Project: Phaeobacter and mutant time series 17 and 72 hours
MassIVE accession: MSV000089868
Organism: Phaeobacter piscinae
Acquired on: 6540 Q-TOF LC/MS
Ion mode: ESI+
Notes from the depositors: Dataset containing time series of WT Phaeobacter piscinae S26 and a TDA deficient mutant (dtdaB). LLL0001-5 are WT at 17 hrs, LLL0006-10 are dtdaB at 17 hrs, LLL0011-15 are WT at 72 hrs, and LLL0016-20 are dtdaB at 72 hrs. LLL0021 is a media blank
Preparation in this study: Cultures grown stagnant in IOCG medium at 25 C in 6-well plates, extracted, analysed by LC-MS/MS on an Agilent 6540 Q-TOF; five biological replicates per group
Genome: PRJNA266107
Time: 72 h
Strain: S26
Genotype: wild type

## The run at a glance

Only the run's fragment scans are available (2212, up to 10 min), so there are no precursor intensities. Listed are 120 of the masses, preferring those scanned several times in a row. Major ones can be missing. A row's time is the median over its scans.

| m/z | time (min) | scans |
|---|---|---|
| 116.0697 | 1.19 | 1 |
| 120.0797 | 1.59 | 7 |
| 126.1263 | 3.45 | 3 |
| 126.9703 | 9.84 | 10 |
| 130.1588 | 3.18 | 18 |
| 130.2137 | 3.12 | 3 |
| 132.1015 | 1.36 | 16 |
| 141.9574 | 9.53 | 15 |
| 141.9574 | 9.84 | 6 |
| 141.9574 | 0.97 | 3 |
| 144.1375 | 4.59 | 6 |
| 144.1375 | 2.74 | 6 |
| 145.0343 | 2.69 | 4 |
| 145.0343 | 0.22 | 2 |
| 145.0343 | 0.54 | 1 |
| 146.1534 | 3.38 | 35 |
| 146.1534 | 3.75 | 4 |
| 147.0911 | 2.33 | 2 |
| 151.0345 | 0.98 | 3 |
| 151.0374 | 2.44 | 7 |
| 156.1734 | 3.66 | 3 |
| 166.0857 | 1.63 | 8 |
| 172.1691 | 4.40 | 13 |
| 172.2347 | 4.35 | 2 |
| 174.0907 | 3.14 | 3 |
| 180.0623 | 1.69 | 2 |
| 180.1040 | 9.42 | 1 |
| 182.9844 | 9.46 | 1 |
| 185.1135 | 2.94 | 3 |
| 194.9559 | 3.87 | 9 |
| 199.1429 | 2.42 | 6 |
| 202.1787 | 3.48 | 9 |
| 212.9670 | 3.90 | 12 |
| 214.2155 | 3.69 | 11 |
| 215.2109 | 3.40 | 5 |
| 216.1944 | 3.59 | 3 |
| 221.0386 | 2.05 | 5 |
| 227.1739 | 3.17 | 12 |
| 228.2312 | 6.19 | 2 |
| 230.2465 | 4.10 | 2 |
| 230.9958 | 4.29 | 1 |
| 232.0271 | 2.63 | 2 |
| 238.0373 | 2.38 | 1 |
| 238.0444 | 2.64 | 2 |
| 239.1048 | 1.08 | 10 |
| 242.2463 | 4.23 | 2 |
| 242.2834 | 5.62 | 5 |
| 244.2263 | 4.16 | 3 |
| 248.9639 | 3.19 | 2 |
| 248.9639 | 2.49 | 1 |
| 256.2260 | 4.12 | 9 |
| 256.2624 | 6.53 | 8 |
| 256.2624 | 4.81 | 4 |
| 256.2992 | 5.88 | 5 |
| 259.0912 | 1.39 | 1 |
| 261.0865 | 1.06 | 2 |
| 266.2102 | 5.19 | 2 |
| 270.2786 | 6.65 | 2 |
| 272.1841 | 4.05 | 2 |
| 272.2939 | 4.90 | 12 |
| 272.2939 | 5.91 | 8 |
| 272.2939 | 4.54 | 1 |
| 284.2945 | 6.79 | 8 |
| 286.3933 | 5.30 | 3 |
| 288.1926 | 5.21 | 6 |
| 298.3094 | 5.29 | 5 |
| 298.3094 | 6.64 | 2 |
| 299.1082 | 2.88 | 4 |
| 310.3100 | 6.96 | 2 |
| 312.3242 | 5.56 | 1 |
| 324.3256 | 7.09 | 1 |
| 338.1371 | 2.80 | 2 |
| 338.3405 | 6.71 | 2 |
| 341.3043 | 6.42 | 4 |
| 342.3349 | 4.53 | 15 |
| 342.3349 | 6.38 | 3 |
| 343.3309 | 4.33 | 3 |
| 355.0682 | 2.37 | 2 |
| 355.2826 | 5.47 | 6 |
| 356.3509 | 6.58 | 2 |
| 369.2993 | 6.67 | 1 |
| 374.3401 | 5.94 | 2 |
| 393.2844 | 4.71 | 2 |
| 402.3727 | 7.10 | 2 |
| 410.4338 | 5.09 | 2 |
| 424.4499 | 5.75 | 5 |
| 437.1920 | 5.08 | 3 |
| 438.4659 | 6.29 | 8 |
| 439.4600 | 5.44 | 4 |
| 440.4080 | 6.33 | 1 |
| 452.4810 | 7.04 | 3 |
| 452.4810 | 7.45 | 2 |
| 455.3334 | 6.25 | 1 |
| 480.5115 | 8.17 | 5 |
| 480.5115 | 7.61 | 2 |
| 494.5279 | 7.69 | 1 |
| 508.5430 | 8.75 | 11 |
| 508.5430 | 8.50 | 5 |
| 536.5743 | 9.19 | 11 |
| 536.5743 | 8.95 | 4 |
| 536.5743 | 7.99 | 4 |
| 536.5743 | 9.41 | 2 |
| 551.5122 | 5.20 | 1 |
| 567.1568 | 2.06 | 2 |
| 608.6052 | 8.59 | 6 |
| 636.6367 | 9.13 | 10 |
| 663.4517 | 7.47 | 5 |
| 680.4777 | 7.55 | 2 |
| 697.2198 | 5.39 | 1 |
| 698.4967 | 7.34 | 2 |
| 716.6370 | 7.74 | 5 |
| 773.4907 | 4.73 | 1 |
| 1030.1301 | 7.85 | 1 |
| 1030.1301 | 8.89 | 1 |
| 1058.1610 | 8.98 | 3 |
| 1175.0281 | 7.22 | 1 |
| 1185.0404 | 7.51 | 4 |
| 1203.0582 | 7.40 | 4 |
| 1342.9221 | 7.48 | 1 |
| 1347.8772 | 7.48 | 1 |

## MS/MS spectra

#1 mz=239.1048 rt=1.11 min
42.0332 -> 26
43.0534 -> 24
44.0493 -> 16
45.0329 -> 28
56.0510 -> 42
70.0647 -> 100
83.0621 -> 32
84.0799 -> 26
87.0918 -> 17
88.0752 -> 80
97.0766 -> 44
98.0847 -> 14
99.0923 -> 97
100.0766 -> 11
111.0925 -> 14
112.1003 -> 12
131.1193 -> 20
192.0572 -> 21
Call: [M+H]+, C8H18N2O4S, C(CN1CC[NH+](CCO)CC1)S(=O)(=O)[O-], 4-(2-Hydroxyethyl)-1-piperazineethanesulfonic acid [level 2]. Compound class: Diazinanes.
Annotated peaks: 42.0332 = C2H4N+; 43.0534 = C3H7+; 44.0493 = C2H6N+; 45.0329 = C2H5O+; 70.0647 = C4H8N+; 84.0799 = C5H10N+; 87.0918 = C4H11N2+; 88.0752 = C4H10NO+; 97.0766 = C5H9N2+; 99.0923 = C5H11N2+; 100.0766 = C5H10NO+; 111.0925 = C6H11N2+

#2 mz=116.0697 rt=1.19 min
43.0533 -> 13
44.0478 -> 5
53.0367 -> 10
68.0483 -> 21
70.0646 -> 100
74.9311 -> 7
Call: Likely Proline, O=C(O)C1CCCN1 (C5H9NO2, [M+H]+).
Annotated peaks: 43.0533 = C3H7+ (loss of C2H3NO2); 68.0483 = C4H6N+ (loss of CH4O2); 70.0646 = C4H8N+ pyrrolinium (proline/pyrrolidine immonium)
Candidates for C5H9NO2 [M+H]+, with the chance of each: Proline, O=C(O)C1CCCN1 (0.78); something else (0.22)

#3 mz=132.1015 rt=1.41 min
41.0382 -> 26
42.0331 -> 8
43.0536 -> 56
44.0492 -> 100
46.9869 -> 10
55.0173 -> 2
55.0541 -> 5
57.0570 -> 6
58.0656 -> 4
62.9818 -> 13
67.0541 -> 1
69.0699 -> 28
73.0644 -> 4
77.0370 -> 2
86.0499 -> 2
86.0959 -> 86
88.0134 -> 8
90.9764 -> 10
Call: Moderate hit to Leucine, CC(C)CC(N)C(=O)O; C6H13NO2 as [M+H]+. The formula is firmer than the structure. Class: Organic acids and derivatives > Carboxylic acids and derivatives.
Annotated peaks: 41.0382 = C3H5+ (loss of C3H9NO2); 43.0536 = C3H7+ (loss of C3H7NO2); 44.0492 = C2H6N+ (loss of C4H8O2); 69.0699 = C5H9+ (loss of CH5NO2); 73.0644 = C4H9O+ (loss of C2H5NO); 86.0959 = C5H12N+ (loss of CH2O2)

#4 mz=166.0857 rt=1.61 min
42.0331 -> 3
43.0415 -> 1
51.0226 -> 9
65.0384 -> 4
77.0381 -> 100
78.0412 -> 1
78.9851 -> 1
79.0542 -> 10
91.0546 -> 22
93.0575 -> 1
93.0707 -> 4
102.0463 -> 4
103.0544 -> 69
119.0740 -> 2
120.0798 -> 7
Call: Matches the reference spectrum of Phenylalanine. Formula C9H11NO2, ion [M+H]+, structure NC(Cc1ccccc1)C(=O)O. Belongs to Organic acids and derivatives / Carboxylic acids and derivatives.
Annotated peaks: 42.0331 = C2H4N+; 51.0226 = C4H3+; 65.0384 = C5H5+; 77.0381 = C6H5+ phenyl; 79.0542 = C6H7+ from *c1ccccc1; 91.0546 = C7H7+ benzyl/tropylium; 93.0707 = C7H9+ from *Cc1ccccc1; 103.0544 = C8H7+ (loss of CH5NO2); 120.0798 = C8H10N+ phenylalanine immonium

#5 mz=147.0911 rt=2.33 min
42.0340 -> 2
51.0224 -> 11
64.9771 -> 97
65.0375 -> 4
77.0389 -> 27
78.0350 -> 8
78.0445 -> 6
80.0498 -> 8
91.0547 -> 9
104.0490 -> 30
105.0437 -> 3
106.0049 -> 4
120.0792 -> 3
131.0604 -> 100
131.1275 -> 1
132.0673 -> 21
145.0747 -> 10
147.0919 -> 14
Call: Likely Dimethylbenzimidazole, Cc1cc2nc[nH]c2cc1C (C9H10N2, [M+H]+). Likely class: Benzimidazoles.
Annotated peaks: 51.0224 = C4H3+ (loss of C5H8N2); 65.0375 = C5H5+ (loss of C4H6N2); 77.0389 = C6H5+ phenyl; 80.0498 = C5H6N+ (loss of C4H5N); 91.0547 = C7H7+ (loss of C2H4N2); 104.0490 = C7H6N+ (loss of C2H5N); 131.0604 = C8H7N2+ (loss of CH4); 132.0673 = C8H8N2+•; 147.0919 = C9H11N2+ (precursor)
Candidates for C9H10N2 [M+H]+, with the chance of each: Dimethylbenzimidazole, Cc1cc2nc[nH]c2cc1C (0.80); 4,7-dimethyl-3H-cyclopenta[d]pyrimidine, Cc1ccc2c(C)[nH]cnc1-2 (0.11); something else (0.09)

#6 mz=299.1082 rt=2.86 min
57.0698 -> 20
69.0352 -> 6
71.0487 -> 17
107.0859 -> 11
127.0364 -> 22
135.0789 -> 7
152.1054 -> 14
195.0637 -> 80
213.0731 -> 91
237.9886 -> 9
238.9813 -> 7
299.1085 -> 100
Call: [M+Na]+ of C12H20O7; best candidate, uncertain: 3R-[3R-(3R-Hydroxybutyryloxy)-butyryloxy)buteric acid, CC(O)CC(=O)OC(C)CC(=O)OC(C)CC(=O)O.
Annotated peaks: 57.0698 = C4H9+; 71.0487 = C4H7O+; 107.0859 = C8H11+; 127.0364 = C4H8NaO3+; 135.0789 = C7H12NaO+; 213.0731 = C8H14NaO5+ (loss of C4H6O2); 299.1085 = C12H20NaO7+ (precursor)
Candidates for C12H20O7 [M+Na]+, with the chance of each: 3R-[3R-(3R-Hydroxybutyryloxy)-butyryloxy)buteric acid, CC(O)CC(=O)OC(C)CC(=O)OC(C)CC(=O)O (0.68); something else (0.32)

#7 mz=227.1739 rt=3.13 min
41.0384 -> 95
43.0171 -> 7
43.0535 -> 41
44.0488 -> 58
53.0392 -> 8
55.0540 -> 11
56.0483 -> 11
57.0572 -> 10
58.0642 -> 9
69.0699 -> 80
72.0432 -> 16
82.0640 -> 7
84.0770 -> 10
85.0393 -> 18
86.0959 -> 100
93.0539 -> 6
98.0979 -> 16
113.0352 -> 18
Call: C12H23N2O2+; most likely C12H22N2O2 as [M+H]+. No structure assigned. Likely class: Carboxylic acids and derivatives.
Annotated peaks: 41.0384 = C3H5+; 43.0171 = C2H3O+; 43.0535 = C3H7+; 44.0488 = C2H6N+; 53.0392 = C4H5+; 55.0540 = C4H7+; 56.0483 = C3H6N+; 58.0642 = C3H8N+; 69.0699 = C5H9+; 72.0432 = C3H6NO+; 82.0640 = C5H8N+; 85.0393 = C3H5N2O+; 86.0959 = C5H12N+; 113.0352 = C4H5N2O2+
Candidates for C12H22N2O2 [M+H]+, with the chance of each: Cyclo(L-leucyl-leucyl), CC(C)CC1NC(=O)C(CC(C)C)NC1=O (0.15); Cyclo-(Leu-Ile), CCC(C)C1N=C(O)C(CC(C)C)N=C1O (0.10); something else (0.75)

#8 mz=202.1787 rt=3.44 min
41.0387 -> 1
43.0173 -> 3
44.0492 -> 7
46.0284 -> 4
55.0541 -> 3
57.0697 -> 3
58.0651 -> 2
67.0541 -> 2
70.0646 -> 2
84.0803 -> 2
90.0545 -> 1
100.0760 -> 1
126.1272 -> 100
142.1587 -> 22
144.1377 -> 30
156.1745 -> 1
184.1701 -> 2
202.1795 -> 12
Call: C11H24NO2+; most likely C11H23NO2 as [M+H]+. No structure assigned.
Annotated peaks: 44.0492 = C2H6N+; 126.1272 = C8H16N+ (loss of C3H8O2); 142.1587 = C9H20N+ (loss of C2H4O2); 144.1377 = C8H18NO+ (loss of C3H6O); 202.1795 = C11H24NO2+ (precursor)

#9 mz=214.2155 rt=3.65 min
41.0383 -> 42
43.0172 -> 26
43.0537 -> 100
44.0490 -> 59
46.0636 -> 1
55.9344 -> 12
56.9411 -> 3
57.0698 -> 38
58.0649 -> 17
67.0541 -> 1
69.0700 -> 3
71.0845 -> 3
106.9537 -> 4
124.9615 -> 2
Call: C13H28NO+; most likely C13H27NO as [M+H]+. No structure assigned.
Annotated peaks: 41.0383 = C3H5+; 43.0172 = C2H3O+; 43.0537 = C3H7+; 44.0490 = C2H6N+; 57.0698 = C4H9+; 58.0649 = C3H8N+
Candidates for C13H27NO [M+H]+, with the chance of each: 4-(octylamino)pentan-2-one, CCCCCCCCNC(C)CC(C)=O (0.33); something else (0.67)

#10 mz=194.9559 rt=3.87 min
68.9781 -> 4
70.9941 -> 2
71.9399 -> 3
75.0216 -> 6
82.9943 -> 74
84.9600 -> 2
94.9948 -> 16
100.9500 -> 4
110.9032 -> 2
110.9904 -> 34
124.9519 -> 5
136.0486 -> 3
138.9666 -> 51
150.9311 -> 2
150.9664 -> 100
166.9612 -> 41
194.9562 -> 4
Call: Likely Tropodithietic Acid, O=C(O)c1c(=O)cccc2ssc12 (C8H4O3S2, [M+H-H2O]+).
Annotated peaks: 94.9948 = C5H3S+ (loss of C3O2S); 194.9562 = C8H3O2S2+ (precursor)
Candidates for C8H4O3S2 [M+H-H2O]+, with the chance of each: Tropodithietic Acid, O=C(O)c1c(=O)cccc2ssc12 (0.79); something else (0.21)

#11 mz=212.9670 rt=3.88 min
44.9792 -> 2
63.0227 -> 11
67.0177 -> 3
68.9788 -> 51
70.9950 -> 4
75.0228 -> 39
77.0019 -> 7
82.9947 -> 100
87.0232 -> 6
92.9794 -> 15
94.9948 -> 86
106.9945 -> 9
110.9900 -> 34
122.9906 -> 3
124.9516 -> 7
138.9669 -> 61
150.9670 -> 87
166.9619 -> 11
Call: Appears at about the same time as scan 10, and together they fit one molecule, C8H4O3S2, as [M+H-H2O]+ there and [M+H]+ here. C8H4O3S2, seen as [M+H]+. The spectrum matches Tropodithietic Acid, O=C(O)c1c(=O)cccc2ssc12 (MSI level 2).
Annotated peaks: 44.9792 = CHS+; 63.0227 = C5H3+; 67.0177 = C4H3O+; 68.9788 = C3HS+; 82.9947 = C4H3S+; 94.9948 = C5H3S+; 110.9900 = C5H3OS+

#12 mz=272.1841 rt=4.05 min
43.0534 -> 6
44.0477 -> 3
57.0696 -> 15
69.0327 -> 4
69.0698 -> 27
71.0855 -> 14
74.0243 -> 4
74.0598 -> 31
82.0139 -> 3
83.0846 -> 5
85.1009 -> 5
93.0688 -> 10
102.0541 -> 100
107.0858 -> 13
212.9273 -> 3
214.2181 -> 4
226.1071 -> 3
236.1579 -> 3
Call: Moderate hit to 3-hydroxy-C10-homoserine lactone, CCCCCCCC(O)CC(=O)NC1CCOC1=O; C14H25NO4 as [M+H]+. The formula is firmer than the structure.
Annotated peaks: 57.0696 = C4H9+; 69.0698 = C5H9+; 74.0243 = C2H4NO2+; 74.0598 = C3H8NO+; 83.0846 = C6H11+; 93.0688 = C7H9+; 102.0541 = C4H8NO2+; 107.0858 = C8H11+

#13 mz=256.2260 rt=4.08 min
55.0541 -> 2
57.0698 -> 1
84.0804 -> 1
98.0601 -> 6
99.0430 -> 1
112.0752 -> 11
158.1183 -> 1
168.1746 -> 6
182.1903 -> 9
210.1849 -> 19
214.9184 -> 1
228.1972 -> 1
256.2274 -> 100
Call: C15H30NO2+; most likely C15H29NO2 as [M+H]+. No structure assigned.
Annotated peaks: 55.0541 = C4H7+; 84.0804 = C5H10N+; 98.0601 = C5H8NO+; 99.0430 = C5H7O2+; 112.0752 = C6H10NO+; 168.1746 = C11H22N+ (loss of C4H8O2); 182.1903 = C12H24N+ (loss of C3H6O2); 210.1849 = C13H24NO+ (loss of C2H6O); 256.2274 = C15H30NO2+ (precursor)
Candidates for C15H29NO2 [M+H]+, with the chance of each: CCCCCCCCNC(=CC(=O)OCC)CC (in silico) (0.07); CCCCCCCCNC(C)=C(C)C(=O)OCC (in silico) (0.03); something else (0.90)

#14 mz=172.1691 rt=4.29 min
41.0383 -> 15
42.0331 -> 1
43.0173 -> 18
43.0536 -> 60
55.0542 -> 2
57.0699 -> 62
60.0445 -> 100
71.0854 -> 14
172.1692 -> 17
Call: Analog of N-Octyl-2-pyrrolidone (CCCCCCCCN1CCCC1=O); mass difference -26.0157, -C2H2. (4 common, 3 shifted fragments) That gives C10H21NO ([M+H]+). Reads as C2H2 fewer. The link is tentative.
Annotated peaks: 41.0383 = C3H5+; 42.0331 = C2H4N+; 43.0173 = C2H3O+; 43.0536 = C3H7+; 55.0542 = C4H7+; 57.0699 = C4H9+; 60.0445 = C2H6NO+; 172.1692 = C10H22NO+ (precursor)

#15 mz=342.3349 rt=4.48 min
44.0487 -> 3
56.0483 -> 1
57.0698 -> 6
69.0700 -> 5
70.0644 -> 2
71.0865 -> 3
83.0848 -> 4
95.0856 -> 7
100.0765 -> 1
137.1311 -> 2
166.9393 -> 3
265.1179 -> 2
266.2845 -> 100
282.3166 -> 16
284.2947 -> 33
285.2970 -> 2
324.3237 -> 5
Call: C21H44NO2+; most likely C21H43NO2 as [M+H]+. No structure assigned.
Annotated peaks: 57.0698 = C4H9+; 69.0700 = C5H9+; 83.0848 = C6H11+; 95.0856 = C7H11+; 266.2845 = C18H36N+ (loss of C3H8O2); 282.3166 = C19H40N+ (loss of C2H4O2); 284.2947 = C18H38NO+ (loss of C3H6O); 324.3237 = C21H42NO+ (loss of H2O)

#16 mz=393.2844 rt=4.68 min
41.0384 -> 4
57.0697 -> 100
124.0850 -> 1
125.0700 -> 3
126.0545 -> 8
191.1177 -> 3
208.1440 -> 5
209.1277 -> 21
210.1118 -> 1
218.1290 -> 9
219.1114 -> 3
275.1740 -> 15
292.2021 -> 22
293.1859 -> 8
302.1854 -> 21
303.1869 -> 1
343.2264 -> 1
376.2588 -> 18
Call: Likely CC(C)(C)C(=O)Nc1cc(NC(=O)C(C)(C)C)cc(NC(=O)C(C)(C)C)c1 (C21H33N3O3, [M+NH4]+).
Annotated peaks: 57.0697 = C4H9+ from *C(C)(C)C; 126.0545 = C6H8NO2+; 208.1440 = C11H18N3O+; 209.1277 = C11H17N2O2+; 218.1290 = C12H16N3O+; 275.1740 = C16H23N2O2+ from *c1cc(NC(=O)C(C)(C)C)cc(NC(=O)C(C)(C)C)c1; 292.2021 = C16H26N3O2+ from *Nc1cc(NC(=O)C(C)(C)C)cc(NC(=O)C(C)(C)C)c1; 293.1859 = C16H25N2O3+; 302.1854 = C19H26O3+•; 376.2588 = C21H34N3O3+ (loss of NH3)
Candidates for C21H33N3O3 [M+NH4]+, with the chance of each: CC(C)(C)C(=O)Nc1cc(NC(=O)C(C)(C)C)cc(NC(=O)C(C)(C)C)c1 (0.71); CC(C)(C)C(=O)Nc1cccc(NC(=O)C(C)(C)C)c1NC(=O)C(C)(C)C (0.04); something else (0.25)

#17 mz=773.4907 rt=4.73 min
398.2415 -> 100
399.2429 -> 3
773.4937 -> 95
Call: Comes out with scan 16, and the two masses fit one molecule, C21H33N3O3, as [M+NH4]+ there and [2M+Na]+ here. [2M+Na]+ of C21H33N3O3; best candidate, uncertain: CC(C)(C)C(=O)Nc1cc(NC(=O)C(C)(C)C)cc(NC(=O)C(C)(C)C)c1. Another ion of the same compound would help confirm this.

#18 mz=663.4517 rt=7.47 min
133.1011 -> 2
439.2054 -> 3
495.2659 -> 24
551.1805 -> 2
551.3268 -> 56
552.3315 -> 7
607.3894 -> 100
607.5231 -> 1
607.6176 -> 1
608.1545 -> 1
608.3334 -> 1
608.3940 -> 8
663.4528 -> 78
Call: C42H63O4P, [M+H]+: Tris(2,4-di-tert-butylphenyl)phosphate or an isomer (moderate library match). CC(C)(C)c1ccc(OP(=O)(Oc2ccc(C(C)(C)C)cc2C(C)(C)C)Oc2ccc(C(C)(C)C)cc2C(C)(C)C)c(C(C)(C)C)c1.
Annotated peaks: 439.2054 = C26H32O4P+; 495.2659 = C30H40O4P+; 551.3268 = C34H48O4P+; 607.3894 = C38H56O4P+ (loss of C4H8); 663.4528 = C42H64O4P+ (precursor)

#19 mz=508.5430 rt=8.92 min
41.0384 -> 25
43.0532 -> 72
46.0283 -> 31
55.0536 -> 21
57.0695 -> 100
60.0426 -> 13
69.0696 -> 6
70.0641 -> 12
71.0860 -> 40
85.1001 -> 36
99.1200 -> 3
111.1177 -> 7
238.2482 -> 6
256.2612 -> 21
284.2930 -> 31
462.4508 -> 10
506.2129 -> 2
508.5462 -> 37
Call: C34H70NO+; most likely C34H69NO as [M+H]+. No structure assigned.
Annotated peaks: 41.0384 = C3H5+; 43.0532 = C3H7+; 46.0283 = CH4NO+; 55.0536 = C4H7+; 57.0695 = C4H9+; 69.0696 = C5H9+; 70.0641 = C4H8N+; 71.0860 = C5H11+; 85.1001 = C6H13+; 111.1177 = C8H15+; 284.2930 = C18H38NO+; 508.5462 = C34H70NO+ (precursor)

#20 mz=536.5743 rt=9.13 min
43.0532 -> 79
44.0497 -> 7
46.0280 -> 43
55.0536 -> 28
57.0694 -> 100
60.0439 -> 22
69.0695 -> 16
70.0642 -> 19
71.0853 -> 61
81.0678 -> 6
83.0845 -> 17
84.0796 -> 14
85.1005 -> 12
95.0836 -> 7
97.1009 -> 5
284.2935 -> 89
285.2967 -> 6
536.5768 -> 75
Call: C36H74NO+; most likely C36H73NO as [M+H]+. No structure assigned.
Annotated peaks: 43.0532 = C3H7+; 44.0497 = C2H6N+; 46.0280 = CH4NO+; 55.0536 = C4H7+; 57.0694 = C4H9+; 60.0439 = C2H6NO+; 69.0695 = C5H9+; 70.0642 = C4H8N+; 71.0853 = C5H11+; 83.0845 = C6H11+; 84.0796 = C5H10N+; 85.1005 = C6H13+; 97.1009 = C7H13+; 284.2935 = C18H38NO+; 536.5768 = C36H74NO+ (precursor)
Candidates for C36H73NO [M+H]+, with the chance of each: N-octadecyloctadecanamide, CCCCCCCCCCCCCCCCCCNC(=O)CCCCCCCCCCCCCCCCC (0.34); N-octadecyloctadecan-1-imine oxide, CCCCCCCCCCCCCCCCCC=[N+]([O-])CCCCCCCCCCCCCCCCCC (0.07); 16-methyl-N-(16-methylheptadecyl)heptadecanamide, CC(C)CCCCCCCCCCCCCCCNC(=O)CCCCCCCCCCCCCCC(C)C (0.05); CCCCCCCCCCCCCCCCCCN(C=O)CCCCCCCCCCCCCCCCC (in silico) (0.04); something else (0.50)

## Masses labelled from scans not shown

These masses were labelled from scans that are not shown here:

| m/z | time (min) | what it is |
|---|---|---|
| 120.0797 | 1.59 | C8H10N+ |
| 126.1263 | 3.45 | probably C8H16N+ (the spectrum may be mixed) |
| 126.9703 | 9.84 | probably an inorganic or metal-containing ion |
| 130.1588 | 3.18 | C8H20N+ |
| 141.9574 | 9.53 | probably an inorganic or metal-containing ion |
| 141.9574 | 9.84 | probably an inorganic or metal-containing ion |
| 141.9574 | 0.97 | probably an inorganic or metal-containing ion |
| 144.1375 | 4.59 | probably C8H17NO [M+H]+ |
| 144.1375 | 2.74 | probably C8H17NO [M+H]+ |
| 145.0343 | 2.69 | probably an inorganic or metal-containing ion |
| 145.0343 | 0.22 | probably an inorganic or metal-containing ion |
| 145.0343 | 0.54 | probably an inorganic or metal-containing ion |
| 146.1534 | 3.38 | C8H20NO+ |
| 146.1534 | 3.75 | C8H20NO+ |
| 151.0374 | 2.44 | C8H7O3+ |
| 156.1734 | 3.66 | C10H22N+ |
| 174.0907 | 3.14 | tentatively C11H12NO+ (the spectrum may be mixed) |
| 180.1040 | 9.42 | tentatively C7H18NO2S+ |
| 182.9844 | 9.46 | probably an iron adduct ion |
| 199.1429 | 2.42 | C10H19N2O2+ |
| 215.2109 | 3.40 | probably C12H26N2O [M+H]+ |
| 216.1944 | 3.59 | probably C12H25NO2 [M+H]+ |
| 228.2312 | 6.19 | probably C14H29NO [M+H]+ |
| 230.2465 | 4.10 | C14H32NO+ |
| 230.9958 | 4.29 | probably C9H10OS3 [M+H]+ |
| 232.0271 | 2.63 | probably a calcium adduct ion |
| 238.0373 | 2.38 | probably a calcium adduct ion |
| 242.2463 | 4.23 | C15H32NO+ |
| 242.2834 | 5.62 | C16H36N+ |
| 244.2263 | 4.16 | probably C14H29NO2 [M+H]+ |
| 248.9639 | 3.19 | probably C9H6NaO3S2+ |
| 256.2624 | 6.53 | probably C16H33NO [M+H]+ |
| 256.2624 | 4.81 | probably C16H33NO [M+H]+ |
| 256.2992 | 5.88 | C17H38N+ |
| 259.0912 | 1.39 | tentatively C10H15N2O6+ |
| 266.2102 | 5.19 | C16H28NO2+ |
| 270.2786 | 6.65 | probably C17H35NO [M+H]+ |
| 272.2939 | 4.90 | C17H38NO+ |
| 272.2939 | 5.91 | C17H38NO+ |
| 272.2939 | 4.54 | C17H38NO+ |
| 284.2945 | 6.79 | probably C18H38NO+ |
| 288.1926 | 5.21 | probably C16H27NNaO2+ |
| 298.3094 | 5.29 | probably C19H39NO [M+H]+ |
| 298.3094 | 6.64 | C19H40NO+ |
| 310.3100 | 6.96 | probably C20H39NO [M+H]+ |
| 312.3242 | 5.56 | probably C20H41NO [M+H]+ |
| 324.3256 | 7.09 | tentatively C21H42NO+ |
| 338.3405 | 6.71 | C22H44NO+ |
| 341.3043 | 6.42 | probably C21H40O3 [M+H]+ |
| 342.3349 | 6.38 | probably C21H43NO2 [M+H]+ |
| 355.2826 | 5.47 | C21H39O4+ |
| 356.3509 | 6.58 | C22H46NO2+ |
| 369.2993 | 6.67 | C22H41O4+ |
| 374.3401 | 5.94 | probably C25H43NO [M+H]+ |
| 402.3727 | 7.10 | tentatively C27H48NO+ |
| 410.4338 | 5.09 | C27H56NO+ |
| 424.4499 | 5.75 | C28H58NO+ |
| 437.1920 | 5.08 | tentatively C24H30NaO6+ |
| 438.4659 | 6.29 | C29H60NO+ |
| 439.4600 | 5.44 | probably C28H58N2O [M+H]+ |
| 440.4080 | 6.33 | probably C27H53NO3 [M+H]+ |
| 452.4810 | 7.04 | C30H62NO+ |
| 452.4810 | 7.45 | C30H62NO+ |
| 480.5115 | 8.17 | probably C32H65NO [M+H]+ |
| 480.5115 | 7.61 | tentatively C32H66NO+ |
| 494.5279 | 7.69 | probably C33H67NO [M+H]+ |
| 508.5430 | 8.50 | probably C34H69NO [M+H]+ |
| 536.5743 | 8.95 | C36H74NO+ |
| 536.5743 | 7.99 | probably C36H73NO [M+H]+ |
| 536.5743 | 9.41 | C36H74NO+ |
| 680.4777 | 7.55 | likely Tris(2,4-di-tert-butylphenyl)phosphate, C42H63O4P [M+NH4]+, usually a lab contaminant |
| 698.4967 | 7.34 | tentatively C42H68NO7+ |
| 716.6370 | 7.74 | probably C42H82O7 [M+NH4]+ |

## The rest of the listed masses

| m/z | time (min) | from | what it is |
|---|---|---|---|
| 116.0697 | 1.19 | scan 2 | likely Proline, C5H9NO2 [M+H]+ |
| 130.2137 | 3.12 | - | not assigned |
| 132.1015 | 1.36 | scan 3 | tentatively Leucine or an isomer, C6H13NO2 [M+H]+ |
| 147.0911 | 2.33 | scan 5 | likely Dimethylbenzimidazole, C9H10N2 [M+H]+ |
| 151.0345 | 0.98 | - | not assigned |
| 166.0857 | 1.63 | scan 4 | putatively Phenylalanine, C9H11NO2 [M+H]+ |
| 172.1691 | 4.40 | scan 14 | probably C10H21NO [M+H]+ |
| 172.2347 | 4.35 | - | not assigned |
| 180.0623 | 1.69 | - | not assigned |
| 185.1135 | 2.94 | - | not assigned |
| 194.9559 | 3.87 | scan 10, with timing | probably [M+H-H2O]+ of the molecule that gives 212.9670 (putatively Tropodithietic Acid) |
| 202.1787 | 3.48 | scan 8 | probably C11H23NO2 [M+H]+ |
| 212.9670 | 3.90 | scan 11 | putatively Tropodithietic Acid, C8H4O3S2 [M+H]+ |
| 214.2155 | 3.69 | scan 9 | probably C13H27NO [M+H]+ |
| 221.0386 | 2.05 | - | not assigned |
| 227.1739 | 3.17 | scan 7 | probably C12H22N2O2 [M+H]+ |
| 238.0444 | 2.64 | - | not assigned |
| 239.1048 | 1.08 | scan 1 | putatively 4-(2-Hydroxyethyl)-1-piperazineethanesulfonic acid, C8H18N2O4S [M+H]+, usually a lab contaminant |
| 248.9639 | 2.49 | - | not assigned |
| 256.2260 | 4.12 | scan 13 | probably C15H29NO2 [M+H]+ |
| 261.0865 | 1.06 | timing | probably [M+Na]+ of the molecule that gives 239.1048 (C8H18N2O4S), usually a lab contaminant |
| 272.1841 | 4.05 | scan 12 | tentatively 3-hydroxy-C10-homoserine lactone or an isomer, C14H25NO4 [M+H]+ |
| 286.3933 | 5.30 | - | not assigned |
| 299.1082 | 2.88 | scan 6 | tentatively 3R-[3R-(3R-Hydroxybutyryloxy)-butyryloxy)buteric acid, C12H20O7 [M+Na]+ |
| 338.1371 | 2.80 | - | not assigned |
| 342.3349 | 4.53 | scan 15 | probably C21H43NO2 [M+H]+ |
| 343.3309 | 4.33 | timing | probably [2M+H]+ of the molecule that gives 172.1691 (C10H21NO) |
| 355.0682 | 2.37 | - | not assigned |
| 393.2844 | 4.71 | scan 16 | likely CC(C)(C)C(=O)Nc1cc(NC(=O)C(C)(C)C)cc(NC(=O)C(C)(C)C)c1, C21H33N3O3 [M+NH4]+, usually a lab contaminant |
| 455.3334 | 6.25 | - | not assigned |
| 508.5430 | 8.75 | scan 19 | probably C34H69NO [M+H]+ |
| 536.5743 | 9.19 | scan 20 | probably C36H73NO [M+H]+ |
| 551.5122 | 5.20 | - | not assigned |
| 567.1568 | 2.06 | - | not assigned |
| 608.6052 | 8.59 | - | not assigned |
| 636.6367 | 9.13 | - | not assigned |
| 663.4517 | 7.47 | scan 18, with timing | probably [M+H]+ of the molecule that gives 680.4777 (likely Tris(2,4-di-tert-butylphenyl)phosphate), usually a lab contaminant |
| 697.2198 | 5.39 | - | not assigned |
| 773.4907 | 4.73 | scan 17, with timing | probably [2M+Na]+ of the molecule that gives 393.2844 (C21H33N3O3), usually a lab contaminant |
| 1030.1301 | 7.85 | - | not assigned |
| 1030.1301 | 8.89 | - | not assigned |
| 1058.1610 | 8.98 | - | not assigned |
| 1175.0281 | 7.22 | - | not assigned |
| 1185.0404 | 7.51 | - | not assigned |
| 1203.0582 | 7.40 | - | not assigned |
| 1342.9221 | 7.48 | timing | probably [2M+NH4]+ of the molecule that gives 680.4777 (likely Tris(2,4-di-tert-butylphenyl)phosphate), usually a lab contaminant |
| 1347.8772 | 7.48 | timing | probably [2M+Na]+ of the molecule that gives 680.4777 (likely Tris(2,4-di-tert-butylphenyl)phosphate), usually a lab contaminant |

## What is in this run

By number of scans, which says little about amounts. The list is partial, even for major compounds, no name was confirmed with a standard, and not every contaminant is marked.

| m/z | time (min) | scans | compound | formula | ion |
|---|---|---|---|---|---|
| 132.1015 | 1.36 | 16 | tentatively Leucine or an isomer | C6H13NO2 | [M+H]+ |
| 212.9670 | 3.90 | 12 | putatively Tropodithietic Acid | C8H4O3S2 | [M+H]+ |
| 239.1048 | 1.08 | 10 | putatively 4-(2-Hydroxyethyl)-1-piperazineethanesulfonic acid, usually a lab contaminant | C8H18N2O4S | [M+H]+ |
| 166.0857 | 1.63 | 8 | putatively Phenylalanine | C9H11NO2 | [M+H]+ |
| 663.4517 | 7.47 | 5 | likely Tris(2,4-di-tert-butylphenyl)phosphate, usually a lab contaminant | C42H63O4P | probably [M+H]+ |
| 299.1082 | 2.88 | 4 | tentatively 3R-[3R-(3R-Hydroxybutyryloxy)-butyryloxy)buteric acid | C12H20O7 | [M+Na]+ |
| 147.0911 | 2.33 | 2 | likely Dimethylbenzimidazole | C9H10N2 | [M+H]+ |
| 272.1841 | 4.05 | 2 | tentatively 3-hydroxy-C10-homoserine lactone or an isomer | C14H25NO4 | [M+H]+ |
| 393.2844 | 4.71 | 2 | likely CC(C)(C)C(=O)Nc1cc(NC(=O)C(C)(C)C)cc(NC(=O)C(C)(C)C)c1, usually a lab contaminant | C21H33N3O3 | [M+NH4]+ |
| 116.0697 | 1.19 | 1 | likely Proline | C5H9NO2 | [M+H]+ |